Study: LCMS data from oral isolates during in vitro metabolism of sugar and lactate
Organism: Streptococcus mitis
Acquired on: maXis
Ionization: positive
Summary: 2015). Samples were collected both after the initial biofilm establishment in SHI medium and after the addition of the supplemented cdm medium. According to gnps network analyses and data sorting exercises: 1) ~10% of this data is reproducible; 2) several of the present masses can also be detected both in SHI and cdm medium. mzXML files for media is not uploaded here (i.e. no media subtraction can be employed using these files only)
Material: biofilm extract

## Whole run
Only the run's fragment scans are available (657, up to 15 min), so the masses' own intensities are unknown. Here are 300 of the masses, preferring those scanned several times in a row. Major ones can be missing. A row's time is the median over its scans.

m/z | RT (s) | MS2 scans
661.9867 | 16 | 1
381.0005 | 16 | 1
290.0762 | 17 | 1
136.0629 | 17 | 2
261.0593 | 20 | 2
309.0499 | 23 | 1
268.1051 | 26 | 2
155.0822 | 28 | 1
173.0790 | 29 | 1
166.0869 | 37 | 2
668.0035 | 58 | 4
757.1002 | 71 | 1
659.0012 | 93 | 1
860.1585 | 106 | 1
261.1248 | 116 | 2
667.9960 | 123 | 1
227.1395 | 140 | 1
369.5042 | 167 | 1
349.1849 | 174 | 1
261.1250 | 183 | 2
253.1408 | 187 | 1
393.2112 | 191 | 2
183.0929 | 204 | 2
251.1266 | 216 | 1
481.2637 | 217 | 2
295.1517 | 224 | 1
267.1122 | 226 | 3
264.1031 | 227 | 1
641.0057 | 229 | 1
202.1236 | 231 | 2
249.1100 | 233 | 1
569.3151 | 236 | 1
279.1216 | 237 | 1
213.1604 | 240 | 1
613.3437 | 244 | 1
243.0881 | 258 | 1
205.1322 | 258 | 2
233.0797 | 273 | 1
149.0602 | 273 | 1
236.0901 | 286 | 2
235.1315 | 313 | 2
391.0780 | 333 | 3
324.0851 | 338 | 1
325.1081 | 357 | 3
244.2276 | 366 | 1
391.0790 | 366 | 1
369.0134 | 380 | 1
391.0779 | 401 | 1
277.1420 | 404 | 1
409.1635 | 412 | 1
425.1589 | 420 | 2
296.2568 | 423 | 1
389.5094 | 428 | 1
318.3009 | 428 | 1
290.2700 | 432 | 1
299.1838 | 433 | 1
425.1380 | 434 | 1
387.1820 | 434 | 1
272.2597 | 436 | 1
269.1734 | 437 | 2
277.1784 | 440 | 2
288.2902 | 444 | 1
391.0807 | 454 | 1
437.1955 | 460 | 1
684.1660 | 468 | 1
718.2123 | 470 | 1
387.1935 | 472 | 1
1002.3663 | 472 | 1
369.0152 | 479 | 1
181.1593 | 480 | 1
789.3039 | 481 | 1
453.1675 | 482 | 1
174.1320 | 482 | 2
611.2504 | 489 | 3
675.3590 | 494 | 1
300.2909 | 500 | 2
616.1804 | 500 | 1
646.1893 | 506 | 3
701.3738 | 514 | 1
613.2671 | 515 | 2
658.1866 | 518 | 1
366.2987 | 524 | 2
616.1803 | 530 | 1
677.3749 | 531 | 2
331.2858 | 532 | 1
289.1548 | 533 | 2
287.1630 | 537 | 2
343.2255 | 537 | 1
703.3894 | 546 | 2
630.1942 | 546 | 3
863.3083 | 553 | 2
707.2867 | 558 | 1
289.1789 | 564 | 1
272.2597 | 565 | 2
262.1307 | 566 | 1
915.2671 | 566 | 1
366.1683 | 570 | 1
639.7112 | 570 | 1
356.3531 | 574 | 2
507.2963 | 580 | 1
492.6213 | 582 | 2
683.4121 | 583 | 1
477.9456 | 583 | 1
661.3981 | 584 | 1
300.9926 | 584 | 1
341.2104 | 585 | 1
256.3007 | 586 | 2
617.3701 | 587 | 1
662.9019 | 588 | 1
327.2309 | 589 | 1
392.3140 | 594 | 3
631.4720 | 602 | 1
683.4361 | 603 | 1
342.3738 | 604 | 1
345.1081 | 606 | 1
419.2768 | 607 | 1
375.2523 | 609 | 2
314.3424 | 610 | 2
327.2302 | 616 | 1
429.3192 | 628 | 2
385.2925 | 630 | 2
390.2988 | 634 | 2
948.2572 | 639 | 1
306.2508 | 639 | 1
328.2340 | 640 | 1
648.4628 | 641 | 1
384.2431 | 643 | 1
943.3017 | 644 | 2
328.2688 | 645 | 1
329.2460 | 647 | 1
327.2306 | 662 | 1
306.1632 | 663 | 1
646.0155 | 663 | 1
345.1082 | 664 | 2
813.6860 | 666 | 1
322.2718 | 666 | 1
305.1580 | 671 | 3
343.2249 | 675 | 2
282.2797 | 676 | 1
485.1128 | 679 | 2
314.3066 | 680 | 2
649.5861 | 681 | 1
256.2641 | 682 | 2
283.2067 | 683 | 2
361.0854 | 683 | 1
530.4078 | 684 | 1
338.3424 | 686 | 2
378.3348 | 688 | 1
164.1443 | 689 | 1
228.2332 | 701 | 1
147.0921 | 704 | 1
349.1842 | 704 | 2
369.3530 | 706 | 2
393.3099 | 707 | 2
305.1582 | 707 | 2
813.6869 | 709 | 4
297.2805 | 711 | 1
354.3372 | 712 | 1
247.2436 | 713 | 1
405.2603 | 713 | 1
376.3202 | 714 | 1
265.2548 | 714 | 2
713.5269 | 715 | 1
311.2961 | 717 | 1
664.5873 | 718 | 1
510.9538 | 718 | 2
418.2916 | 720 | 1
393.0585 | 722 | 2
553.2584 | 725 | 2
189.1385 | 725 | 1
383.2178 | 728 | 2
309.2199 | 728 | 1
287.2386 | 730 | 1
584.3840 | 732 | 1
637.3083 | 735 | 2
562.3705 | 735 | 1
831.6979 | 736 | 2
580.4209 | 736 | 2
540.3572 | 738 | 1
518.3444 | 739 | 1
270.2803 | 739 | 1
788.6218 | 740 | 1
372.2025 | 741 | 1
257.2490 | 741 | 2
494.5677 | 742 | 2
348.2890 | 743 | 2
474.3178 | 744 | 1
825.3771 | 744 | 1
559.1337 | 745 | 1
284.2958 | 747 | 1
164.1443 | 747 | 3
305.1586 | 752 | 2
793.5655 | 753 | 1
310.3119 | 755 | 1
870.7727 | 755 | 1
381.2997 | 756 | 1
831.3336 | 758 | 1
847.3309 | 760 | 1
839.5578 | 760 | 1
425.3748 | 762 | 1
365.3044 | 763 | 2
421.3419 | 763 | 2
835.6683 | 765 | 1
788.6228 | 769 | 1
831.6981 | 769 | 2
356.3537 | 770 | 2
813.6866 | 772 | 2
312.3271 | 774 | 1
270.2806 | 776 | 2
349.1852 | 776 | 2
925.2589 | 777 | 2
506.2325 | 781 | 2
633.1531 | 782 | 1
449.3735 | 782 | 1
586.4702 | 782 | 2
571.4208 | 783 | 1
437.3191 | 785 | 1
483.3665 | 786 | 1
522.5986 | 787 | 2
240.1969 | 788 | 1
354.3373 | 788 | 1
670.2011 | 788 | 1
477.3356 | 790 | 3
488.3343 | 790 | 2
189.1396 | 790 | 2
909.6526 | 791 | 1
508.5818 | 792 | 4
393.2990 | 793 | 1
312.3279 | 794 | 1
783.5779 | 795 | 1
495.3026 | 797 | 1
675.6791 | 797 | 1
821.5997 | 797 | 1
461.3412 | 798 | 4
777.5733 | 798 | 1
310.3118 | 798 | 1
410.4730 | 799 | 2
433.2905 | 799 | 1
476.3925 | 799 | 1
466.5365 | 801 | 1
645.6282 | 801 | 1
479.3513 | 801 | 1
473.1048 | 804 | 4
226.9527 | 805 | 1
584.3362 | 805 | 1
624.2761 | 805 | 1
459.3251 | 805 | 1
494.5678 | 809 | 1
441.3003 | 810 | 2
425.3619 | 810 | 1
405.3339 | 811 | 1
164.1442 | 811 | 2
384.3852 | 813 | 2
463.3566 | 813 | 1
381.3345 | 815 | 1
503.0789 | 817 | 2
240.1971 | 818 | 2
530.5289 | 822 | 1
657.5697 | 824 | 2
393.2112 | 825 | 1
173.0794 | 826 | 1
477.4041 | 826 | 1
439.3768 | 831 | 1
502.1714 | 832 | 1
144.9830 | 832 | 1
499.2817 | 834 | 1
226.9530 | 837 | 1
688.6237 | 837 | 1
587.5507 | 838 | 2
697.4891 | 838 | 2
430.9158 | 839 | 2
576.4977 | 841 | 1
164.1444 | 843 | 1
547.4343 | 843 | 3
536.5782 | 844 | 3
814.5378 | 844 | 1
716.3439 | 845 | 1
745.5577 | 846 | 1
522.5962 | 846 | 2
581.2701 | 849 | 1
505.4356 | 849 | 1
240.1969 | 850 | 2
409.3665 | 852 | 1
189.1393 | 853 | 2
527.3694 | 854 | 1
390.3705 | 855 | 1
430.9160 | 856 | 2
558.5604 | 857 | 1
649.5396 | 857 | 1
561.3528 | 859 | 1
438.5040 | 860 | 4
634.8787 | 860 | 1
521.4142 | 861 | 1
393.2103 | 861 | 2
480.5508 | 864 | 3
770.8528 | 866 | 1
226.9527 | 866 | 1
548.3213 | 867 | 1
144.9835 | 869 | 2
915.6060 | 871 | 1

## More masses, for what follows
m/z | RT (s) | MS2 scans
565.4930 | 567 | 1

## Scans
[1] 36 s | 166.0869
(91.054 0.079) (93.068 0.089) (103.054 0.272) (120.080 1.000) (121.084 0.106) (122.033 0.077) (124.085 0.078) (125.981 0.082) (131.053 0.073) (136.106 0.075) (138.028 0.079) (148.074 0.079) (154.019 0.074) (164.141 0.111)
Likely formula C9H11NO2 ([M+H]+, ion C9H12NO2+). Confidence 0.93.
Fragment ions: 148.074 C9H10NO+ | 120.080 C8H10N+ | 103.054 C8H7+ | 93.068 C7H9+ | 91.054 C7H7+

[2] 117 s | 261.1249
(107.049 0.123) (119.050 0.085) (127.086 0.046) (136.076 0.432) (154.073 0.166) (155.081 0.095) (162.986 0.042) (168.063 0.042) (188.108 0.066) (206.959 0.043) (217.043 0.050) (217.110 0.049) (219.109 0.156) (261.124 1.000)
[M+H]+ of C14H16N2O3; a weak lead is cyclo(tyrosyl-prolyl), O=C1NC(Cc2ccc(O)cc2)C(=O)N2CCCC12 or something close to it. Confidence 0.56. Class: Carboxylic acids and derivatives.
Fragment ions: 261.124 precursor | 188.108 C12H14NO+ | 155.081 C7H11N2O2+ | 136.076 C8H10NO+ | 127.086 C6H11N2O+ | 119.050 C8H7O+ | 107.049 C7H7O+

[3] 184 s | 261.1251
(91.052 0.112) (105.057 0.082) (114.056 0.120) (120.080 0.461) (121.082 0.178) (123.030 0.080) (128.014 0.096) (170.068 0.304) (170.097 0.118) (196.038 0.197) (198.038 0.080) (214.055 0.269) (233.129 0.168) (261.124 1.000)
Likely formula C14H16N2O3 ([M+H]+, ion C14H17N2O3+). Confidence 0.83.
Fragment ions: 261.124 precursor | 233.129 C13H17N2O2+ | 170.097 C12H12N+ | 120.080 C8H10N+ | 114.056 C5H8NO2+ | 91.052 C7H7+

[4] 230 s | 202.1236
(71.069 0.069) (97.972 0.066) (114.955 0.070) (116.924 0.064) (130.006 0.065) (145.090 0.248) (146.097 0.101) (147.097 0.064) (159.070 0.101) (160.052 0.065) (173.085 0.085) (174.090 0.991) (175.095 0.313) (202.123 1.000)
Likely formula C13H15NO ([M+H]+, ion C13H16NO+). A better scan would help confirm this. Confidence 0.78.
Ranked candidates for C13H15NO [M+H]+: 6-ethoxy-2,4-dimethylquinoline, CCOc1ccc2nc(C)cc(C)c2c1, p=0.23 | other, p=0.77
Fragment ions: 202.123 precursor | 174.090 C11H12NO+ | 146.097 C10H12N+

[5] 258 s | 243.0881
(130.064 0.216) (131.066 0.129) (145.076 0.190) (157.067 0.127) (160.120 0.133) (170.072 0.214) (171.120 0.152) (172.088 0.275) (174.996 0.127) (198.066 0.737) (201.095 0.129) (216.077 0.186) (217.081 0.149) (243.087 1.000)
Tentatively lumichrome, Cc1cc2nc3[nH]c(=O)[nH]c(=O)c3nc2cc1C (C12H10N4O2, [M+H]+).

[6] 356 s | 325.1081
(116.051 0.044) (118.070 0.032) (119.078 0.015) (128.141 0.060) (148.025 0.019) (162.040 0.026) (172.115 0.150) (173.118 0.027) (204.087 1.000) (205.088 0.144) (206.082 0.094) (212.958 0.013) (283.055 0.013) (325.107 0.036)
Likely formula C12H24N2O2S3 ([M+H]+, ion C12H25N2O2S3+). Confidence 0.89.
Ranked candidates for C12H24N2O2S3 [M+H]+: CCCCN(CCCC)C(=S)SSCC(N)C(=O)O (in silico), p=0.21 | other, p=0.79
Fragment ions: 325.107 precursor | 204.087 C9H18NS2+ | 172.115 C9H18NS+ | 116.051 C5H10NS+

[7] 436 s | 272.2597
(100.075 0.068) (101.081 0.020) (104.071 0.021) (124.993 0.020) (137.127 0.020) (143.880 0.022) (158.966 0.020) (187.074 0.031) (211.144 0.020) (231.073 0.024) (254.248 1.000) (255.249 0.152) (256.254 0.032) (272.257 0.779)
Likely formula C16H33NO2 ([M+H]+, ion C16H34NO2+). A better scan would help confirm this. Confidence 0.92.
Fragment ions: 272.257 precursor | 254.248 C16H32NO+ | 100.075 C5H10NO+

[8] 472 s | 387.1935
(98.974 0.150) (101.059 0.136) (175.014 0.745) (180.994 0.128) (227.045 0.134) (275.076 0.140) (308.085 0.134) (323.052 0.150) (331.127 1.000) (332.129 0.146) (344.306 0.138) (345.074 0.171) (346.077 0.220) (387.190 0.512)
[M+H]+ of C21H26N2O5; a weak lead is C#CCCCCC(=O)NC(=O)CC(NC(=O)CCc1ccc(C)cc1)C(=O)O or something close to it.

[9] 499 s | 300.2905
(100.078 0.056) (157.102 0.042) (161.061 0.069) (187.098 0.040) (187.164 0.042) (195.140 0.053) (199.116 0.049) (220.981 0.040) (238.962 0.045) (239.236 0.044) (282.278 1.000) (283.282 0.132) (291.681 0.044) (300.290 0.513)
Likely formula C18H37NO2 ([M+H]+, ion C18H38NO2+). Confidence 0.93.
Fragment ions: 300.290 precursor | 282.278 C18H36NO+ | 239.236 C16H31O+

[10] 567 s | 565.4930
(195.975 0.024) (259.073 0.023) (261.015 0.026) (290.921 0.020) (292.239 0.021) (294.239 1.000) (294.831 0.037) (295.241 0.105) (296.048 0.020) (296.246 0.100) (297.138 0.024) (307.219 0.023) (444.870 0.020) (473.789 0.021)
[2M+Na]+ of C16H33NO2; a weak lead is Myristoyl Ethanolamide, CCCCCCCCCCCCCC(=O)NCCO or something close to it. Another ion of the same compound would help confirm this. Confidence 0.53.

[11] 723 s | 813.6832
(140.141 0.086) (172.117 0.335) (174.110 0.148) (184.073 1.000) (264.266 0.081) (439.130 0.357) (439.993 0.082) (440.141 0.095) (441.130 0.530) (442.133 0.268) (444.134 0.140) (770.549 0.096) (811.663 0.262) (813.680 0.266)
Lipid: SM 42:2;O2 (C47H93N2O6P, [M+H]+).
Fragment ions: 813.680 precursor | 264.266 C18H34N+ | 184.073 C5H15NO4P+

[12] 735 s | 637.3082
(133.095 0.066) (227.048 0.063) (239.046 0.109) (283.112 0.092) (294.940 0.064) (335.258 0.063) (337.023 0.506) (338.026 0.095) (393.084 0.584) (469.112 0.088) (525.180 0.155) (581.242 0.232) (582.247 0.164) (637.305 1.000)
Likely formula C33H50O8P2 ([M+H]+, ion C33H51O8P2+). A better scan would help confirm this. Confidence 0.74.
Ranked candidates for C33H50O8P2 [M+H]+: CC(C)(C)c1ccc(OP2(=O)OCC3(CO2)COP(=O)(Oc2ccc(C(C)(C)C)cc2C(C)(C)C)OC3)c(C(C)(C)C)c1, p=0.35 | other, p=0.65
Fragment ions: 637.305 precursor | 581.242 C29H43O8P2+ | 525.180 C25H35O8P2+ | 469.112 C21H27O8P2+ | 393.084 C15H23O8P2+ | 283.112 C21H15O+

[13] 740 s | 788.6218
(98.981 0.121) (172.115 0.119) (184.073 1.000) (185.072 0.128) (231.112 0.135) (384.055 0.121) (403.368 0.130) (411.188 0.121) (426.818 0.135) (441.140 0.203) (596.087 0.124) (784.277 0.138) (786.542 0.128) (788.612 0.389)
PC 36:1, C44H86NO8P, [M+H]+; phosphatidylcholine by its class-specific fragments.
Fragment ions: 788.612 precursor | 231.112 C11H20O3P+ | 184.073 C5H15NO4P+

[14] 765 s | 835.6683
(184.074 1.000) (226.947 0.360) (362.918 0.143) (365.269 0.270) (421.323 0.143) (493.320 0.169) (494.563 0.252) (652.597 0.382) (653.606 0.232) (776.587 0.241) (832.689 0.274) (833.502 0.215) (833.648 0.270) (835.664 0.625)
A weak lead: SM 44:4;O3, C49H93N2O7P, [M+H-H2O]+.

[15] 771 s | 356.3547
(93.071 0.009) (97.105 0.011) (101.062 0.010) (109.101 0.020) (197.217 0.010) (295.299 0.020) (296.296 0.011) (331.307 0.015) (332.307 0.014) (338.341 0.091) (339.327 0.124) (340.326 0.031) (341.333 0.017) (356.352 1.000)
Likely formula C22H45NO2 ([M+H]+, ion C22H46NO2+). Confidence 0.95.
Ranked candidates for C22H45NO2 [M+H]+: Arachidoyl Ethanolamide, CCCCCCCCCCCCCCCCCCCC(=O)NCCO, p=0.19 | other, p=0.81
Fragment ions: 356.352 precursor | 339.327 C22H43O2+ | 338.341 C22H44NO+ | 296.296 C19H38NO+ | 295.299 C20H39O+ | 109.101 C8H13+ | 93.071 C7H9+

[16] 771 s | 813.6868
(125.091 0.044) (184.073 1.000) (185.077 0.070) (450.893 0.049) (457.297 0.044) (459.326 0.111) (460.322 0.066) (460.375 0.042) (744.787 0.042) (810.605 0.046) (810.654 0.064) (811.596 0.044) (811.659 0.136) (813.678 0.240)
sphingomyelin; SM 42:2;O2; C47H93N2O6P; [M+H]+.
Fragment ions: 813.678 precursor | 460.322 C24H47NO5P+ | 459.326 C25H48O5P+

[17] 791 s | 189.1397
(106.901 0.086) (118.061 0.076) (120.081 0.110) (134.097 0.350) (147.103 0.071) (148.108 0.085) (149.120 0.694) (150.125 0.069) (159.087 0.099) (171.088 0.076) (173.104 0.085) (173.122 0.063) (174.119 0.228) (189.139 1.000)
Likely formula C12H16N2 ([M+H]+, ion C12H17N2+). A better scan would help confirm this. Confidence 0.83.
Fragment ions: 189.139 precursor | 134.097 C9H12N+ | 120.081 C8H10N+

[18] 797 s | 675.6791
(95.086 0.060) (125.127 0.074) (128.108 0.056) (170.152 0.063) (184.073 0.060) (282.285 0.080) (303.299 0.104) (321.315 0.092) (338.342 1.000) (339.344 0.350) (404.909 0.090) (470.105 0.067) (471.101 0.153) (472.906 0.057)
Likely the lipid FA 22:1 amide (C22H43NO, [2M+H]+). Another ion of the same compound would help confirm this. Confidence 0.86.
Fragment ions: 338.342 C22H44NO+ | 321.315 C22H41O+ | 303.299 C17H39N2O2+ | 170.152 C10H20NO+ | 128.108 C7H14NO+ | 95.086 C7H11+

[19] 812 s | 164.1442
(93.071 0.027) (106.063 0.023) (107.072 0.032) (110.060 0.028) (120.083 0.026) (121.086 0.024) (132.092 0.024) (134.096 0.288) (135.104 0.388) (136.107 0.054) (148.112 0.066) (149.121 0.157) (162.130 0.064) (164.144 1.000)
Likely formula C11H17N ([M+H]+, ion C11H18N+). Confidence 0.96.
Fragment ions: 164.144 precursor | 148.112 C10H14N+ | 134.096 C9H12N+ | 106.063 C7H8N+ | 93.071 C7H9+

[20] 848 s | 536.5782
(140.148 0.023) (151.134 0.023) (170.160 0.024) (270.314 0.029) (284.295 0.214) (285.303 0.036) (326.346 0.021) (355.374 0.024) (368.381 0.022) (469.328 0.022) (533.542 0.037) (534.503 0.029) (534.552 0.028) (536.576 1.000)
[M+H]+ of C36H73NO; a weak lead is N-octadecyloctadecanamide, CCCCCCCCCCCCCCCCCCNC(=O)CCCCCCCCCCCCCCCCC or something close to it. Confidence 0.69.
Fragment ions: 536.576 precursor | 284.295 C18H38NO+ | 270.314 C18H40N+

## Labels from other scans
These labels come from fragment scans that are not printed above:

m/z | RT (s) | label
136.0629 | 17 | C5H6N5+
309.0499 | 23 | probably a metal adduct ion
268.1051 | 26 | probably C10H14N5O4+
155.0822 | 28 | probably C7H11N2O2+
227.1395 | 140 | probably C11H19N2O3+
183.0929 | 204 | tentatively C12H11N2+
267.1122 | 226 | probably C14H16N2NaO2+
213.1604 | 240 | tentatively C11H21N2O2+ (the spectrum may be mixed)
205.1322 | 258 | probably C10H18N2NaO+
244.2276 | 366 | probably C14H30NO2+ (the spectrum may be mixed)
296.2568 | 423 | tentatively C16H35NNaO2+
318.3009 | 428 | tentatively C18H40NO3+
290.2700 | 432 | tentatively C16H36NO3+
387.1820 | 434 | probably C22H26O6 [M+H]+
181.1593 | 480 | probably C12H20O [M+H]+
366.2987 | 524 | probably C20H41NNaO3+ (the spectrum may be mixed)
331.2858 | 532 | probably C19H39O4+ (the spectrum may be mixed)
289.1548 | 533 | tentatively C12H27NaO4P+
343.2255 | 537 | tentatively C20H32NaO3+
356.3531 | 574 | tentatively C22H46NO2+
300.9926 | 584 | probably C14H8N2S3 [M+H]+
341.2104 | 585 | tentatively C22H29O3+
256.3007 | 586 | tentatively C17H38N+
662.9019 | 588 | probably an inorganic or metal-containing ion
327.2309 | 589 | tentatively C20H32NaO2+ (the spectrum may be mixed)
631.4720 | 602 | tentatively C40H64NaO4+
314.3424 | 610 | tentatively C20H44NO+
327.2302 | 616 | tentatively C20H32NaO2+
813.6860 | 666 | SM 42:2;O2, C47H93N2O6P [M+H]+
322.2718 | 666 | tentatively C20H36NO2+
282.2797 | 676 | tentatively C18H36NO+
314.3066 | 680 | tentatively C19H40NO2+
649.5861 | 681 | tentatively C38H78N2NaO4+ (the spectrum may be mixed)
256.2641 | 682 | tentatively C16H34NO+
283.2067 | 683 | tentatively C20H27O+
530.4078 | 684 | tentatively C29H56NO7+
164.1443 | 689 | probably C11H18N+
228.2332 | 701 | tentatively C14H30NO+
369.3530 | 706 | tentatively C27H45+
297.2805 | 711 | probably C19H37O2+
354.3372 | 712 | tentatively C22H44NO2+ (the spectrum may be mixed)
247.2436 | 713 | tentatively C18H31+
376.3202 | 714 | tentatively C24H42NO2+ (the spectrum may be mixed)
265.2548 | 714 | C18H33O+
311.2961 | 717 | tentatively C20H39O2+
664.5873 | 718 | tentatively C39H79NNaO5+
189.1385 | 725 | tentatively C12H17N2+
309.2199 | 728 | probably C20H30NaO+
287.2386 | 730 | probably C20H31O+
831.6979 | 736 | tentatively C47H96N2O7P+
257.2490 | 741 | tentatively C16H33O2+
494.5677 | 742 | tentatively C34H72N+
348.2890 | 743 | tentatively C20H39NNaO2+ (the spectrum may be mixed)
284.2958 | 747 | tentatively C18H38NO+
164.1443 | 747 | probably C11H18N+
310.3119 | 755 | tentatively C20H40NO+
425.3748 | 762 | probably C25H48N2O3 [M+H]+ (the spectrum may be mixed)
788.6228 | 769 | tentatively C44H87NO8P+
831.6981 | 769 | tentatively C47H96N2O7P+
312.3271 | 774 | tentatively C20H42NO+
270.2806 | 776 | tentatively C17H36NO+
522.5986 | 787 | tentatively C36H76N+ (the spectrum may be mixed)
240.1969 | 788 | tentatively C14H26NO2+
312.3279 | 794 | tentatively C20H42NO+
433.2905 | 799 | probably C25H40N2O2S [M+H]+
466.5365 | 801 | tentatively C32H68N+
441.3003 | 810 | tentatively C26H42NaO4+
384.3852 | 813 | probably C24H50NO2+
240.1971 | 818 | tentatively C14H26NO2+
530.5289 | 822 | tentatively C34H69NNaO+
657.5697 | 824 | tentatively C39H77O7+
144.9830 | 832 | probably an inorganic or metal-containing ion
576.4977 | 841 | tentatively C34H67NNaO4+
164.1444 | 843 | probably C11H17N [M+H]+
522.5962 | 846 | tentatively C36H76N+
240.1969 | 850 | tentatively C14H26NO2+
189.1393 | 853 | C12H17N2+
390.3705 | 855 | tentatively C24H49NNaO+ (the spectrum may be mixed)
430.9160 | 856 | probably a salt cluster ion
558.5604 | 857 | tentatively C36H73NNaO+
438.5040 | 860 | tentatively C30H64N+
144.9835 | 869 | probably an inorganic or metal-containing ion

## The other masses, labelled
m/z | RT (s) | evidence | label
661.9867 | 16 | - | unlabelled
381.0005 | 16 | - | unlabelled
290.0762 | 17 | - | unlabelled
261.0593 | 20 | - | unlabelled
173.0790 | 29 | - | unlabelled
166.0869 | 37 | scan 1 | probably C9H11NO2 [M+H]+
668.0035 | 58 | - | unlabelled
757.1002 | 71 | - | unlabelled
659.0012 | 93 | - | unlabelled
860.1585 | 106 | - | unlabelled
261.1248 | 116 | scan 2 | tentatively cyclo(tyrosyl-prolyl) or an isomer, C14H16N2O3 [M+H]+
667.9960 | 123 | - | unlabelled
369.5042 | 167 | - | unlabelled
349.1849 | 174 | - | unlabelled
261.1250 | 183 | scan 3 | probably C14H16N2O3 [M+H]+
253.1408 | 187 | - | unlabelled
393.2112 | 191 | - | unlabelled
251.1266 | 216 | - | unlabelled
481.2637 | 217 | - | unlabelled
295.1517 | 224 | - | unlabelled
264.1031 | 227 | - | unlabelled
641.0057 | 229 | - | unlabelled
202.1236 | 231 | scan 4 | probably C13H15NO [M+H]+
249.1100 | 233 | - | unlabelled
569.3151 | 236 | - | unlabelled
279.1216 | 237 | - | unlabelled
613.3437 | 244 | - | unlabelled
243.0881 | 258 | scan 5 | tentatively lumichrome, C12H10N4O2 [M+H]+
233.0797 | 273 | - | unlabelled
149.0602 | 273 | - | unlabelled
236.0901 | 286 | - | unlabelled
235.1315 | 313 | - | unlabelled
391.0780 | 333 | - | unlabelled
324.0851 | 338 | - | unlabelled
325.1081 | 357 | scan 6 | probably C12H24N2O2S3 [M+H]+
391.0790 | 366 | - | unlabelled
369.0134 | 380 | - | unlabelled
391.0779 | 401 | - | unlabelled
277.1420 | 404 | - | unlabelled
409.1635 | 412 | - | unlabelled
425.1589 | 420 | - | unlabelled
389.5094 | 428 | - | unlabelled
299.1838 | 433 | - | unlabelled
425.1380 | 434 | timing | probably [M+K]+ of the molecule that gives 387.1820 (C22H26O6)
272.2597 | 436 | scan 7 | probably C16H33NO2 [M+H]+
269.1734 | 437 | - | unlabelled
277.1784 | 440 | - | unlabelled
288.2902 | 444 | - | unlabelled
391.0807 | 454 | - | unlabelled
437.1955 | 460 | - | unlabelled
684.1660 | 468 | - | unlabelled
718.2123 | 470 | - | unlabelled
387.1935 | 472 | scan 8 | tentatively C#CCCCCC(=O)NC(=O)CC(NC(=O)CCc1ccc(C)cc1)C(=O)O or an isomer, C21H26N2O5 [M+H]+
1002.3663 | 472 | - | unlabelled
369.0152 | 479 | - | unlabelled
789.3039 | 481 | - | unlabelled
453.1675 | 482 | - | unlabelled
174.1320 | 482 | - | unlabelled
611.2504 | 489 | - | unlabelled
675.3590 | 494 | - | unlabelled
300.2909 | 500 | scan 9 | probably C18H37NO2 [M+H]+
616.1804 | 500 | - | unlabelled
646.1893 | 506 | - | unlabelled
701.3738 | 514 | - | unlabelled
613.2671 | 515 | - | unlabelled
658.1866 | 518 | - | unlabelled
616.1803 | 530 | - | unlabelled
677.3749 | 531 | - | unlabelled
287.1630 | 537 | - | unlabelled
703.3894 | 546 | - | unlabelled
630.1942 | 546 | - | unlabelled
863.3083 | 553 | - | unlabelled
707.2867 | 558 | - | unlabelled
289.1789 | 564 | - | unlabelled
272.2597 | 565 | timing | probably [M+H]+ of the molecule that gives 565.4930 (tentatively Myristoyl Ethanolamide or an isomer)
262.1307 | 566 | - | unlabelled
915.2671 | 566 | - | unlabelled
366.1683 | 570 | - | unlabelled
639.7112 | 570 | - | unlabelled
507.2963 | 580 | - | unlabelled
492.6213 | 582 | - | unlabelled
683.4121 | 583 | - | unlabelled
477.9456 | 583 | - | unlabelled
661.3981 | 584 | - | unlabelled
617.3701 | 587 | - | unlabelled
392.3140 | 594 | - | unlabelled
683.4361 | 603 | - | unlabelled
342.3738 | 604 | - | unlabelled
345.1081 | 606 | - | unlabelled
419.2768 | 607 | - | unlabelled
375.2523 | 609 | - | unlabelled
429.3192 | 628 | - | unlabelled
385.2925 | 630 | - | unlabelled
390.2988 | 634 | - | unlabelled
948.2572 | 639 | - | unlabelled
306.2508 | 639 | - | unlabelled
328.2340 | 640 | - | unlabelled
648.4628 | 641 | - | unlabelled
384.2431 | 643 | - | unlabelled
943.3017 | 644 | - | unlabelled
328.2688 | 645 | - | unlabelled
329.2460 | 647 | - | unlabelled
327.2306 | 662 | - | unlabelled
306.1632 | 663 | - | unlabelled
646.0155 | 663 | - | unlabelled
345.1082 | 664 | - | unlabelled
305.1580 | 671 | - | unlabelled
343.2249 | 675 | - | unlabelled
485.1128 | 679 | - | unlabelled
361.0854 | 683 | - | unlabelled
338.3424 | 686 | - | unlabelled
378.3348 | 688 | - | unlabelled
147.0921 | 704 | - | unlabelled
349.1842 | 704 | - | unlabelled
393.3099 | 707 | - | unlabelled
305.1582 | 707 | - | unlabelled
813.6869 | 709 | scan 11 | SM 42:2;O2, C47H93N2O6P [M+H]+
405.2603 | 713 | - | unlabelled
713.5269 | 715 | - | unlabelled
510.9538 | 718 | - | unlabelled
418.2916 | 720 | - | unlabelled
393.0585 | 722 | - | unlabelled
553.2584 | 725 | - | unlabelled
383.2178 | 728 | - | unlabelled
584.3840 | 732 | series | probably an ethoxylated polymer, one of a series with steps of C2H4O
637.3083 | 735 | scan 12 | probably C33H50O8P2 [M+H]+
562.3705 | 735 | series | probably an ethoxylated polymer, one of a series with steps of C2H4O
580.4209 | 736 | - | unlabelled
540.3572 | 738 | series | probably an ethoxylated polymer, one of a series with steps of C2H4O
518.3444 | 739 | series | probably an ethoxylated polymer, one of a series with steps of C2H4O
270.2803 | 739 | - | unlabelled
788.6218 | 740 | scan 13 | PC 36:1, C44H86NO8P [M+H]+
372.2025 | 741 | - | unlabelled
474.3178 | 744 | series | probably an ethoxylated polymer, one of a series with steps of C2H4O
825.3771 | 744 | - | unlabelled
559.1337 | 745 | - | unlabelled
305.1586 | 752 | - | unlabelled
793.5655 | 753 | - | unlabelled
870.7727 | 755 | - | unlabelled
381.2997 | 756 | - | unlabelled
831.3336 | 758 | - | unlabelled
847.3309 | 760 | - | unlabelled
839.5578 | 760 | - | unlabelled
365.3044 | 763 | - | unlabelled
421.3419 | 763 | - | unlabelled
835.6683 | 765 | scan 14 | tentatively SM 44:4;O3, C49H93N2O7P [M+H-H2O]+
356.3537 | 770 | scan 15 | probably C22H45NO2 [M+H]+
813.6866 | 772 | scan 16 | SM 42:2;O2, C47H93N2O6P [M+H]+
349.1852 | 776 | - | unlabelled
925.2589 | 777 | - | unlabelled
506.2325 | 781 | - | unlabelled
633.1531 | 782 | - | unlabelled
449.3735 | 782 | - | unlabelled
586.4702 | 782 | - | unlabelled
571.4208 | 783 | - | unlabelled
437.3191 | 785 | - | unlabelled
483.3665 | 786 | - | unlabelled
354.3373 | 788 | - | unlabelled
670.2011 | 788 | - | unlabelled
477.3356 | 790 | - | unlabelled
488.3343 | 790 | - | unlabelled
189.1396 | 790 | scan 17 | probably C12H16N2 [M+H]+
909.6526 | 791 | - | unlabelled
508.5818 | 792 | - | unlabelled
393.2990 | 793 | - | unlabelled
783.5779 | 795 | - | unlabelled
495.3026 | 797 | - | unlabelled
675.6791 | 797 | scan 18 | likely FA 22:1 amide, C22H43NO [2M+H]+, usually a lab contaminant
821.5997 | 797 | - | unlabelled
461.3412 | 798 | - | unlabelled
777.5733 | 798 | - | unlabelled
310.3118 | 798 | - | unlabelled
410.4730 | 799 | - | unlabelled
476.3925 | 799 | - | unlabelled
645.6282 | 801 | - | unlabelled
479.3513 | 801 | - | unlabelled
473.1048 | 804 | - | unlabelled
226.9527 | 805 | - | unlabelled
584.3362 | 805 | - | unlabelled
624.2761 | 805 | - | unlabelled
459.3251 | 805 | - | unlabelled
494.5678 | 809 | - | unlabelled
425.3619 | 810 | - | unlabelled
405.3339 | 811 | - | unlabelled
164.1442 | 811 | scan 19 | probably C11H17N [M+H]+
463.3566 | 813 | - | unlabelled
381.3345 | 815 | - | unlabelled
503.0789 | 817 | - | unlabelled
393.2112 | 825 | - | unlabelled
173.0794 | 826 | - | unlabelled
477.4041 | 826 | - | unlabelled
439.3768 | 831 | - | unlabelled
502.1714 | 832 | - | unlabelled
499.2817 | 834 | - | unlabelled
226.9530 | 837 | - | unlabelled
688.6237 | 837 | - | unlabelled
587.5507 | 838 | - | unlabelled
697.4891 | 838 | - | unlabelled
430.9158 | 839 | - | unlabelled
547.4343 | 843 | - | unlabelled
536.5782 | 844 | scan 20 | tentatively N-octadecyloctadecanamide or an isomer, C36H73NO [M+H]+, usually a lab contaminant
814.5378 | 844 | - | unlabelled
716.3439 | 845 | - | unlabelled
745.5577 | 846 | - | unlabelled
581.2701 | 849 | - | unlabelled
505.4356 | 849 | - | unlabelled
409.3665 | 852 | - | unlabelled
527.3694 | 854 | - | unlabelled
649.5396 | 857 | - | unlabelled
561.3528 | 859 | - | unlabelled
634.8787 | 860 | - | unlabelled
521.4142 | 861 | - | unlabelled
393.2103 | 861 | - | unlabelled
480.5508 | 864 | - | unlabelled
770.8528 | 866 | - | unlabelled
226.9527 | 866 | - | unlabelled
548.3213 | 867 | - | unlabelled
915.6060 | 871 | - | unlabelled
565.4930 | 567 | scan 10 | tentatively Myristoyl Ethanolamide or an isomer, C16H33NO2 [2M+Na]+

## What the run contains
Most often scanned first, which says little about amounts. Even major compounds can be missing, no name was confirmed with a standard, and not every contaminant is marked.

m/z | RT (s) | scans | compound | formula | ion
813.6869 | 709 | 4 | SM 42:2;O2 | C47H93N2O6P | [M+H]+
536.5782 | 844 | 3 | tentatively N-octadecyloctadecanamide or an isomer, usually a lab contaminant | C36H73NO | [M+H]+
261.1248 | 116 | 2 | tentatively cyclo(tyrosyl-prolyl) or an isomer | C14H16N2O3 | [M+H]+
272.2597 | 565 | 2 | tentatively Myristoyl Ethanolamide or an isomer | C16H33NO2 | probably [M+H]+
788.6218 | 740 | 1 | PC 36:1 | C44H86NO8P | [M+H]+
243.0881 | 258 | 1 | tentatively lumichrome | C12H10N4O2 | [M+H]+
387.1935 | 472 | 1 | tentatively C#CCCCCC(=O)NC(=O)CC(NC(=O)CCc1ccc(C)cc1)C(=O)O or an isomer | C21H26N2O5 | [M+H]+
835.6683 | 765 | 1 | tentatively SM 44:4;O3 | C49H93N2O7P | [M+H-H2O]+
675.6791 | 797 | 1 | likely FA 22:1 amide, usually a lab contaminant | C22H43NO | [2M+H]+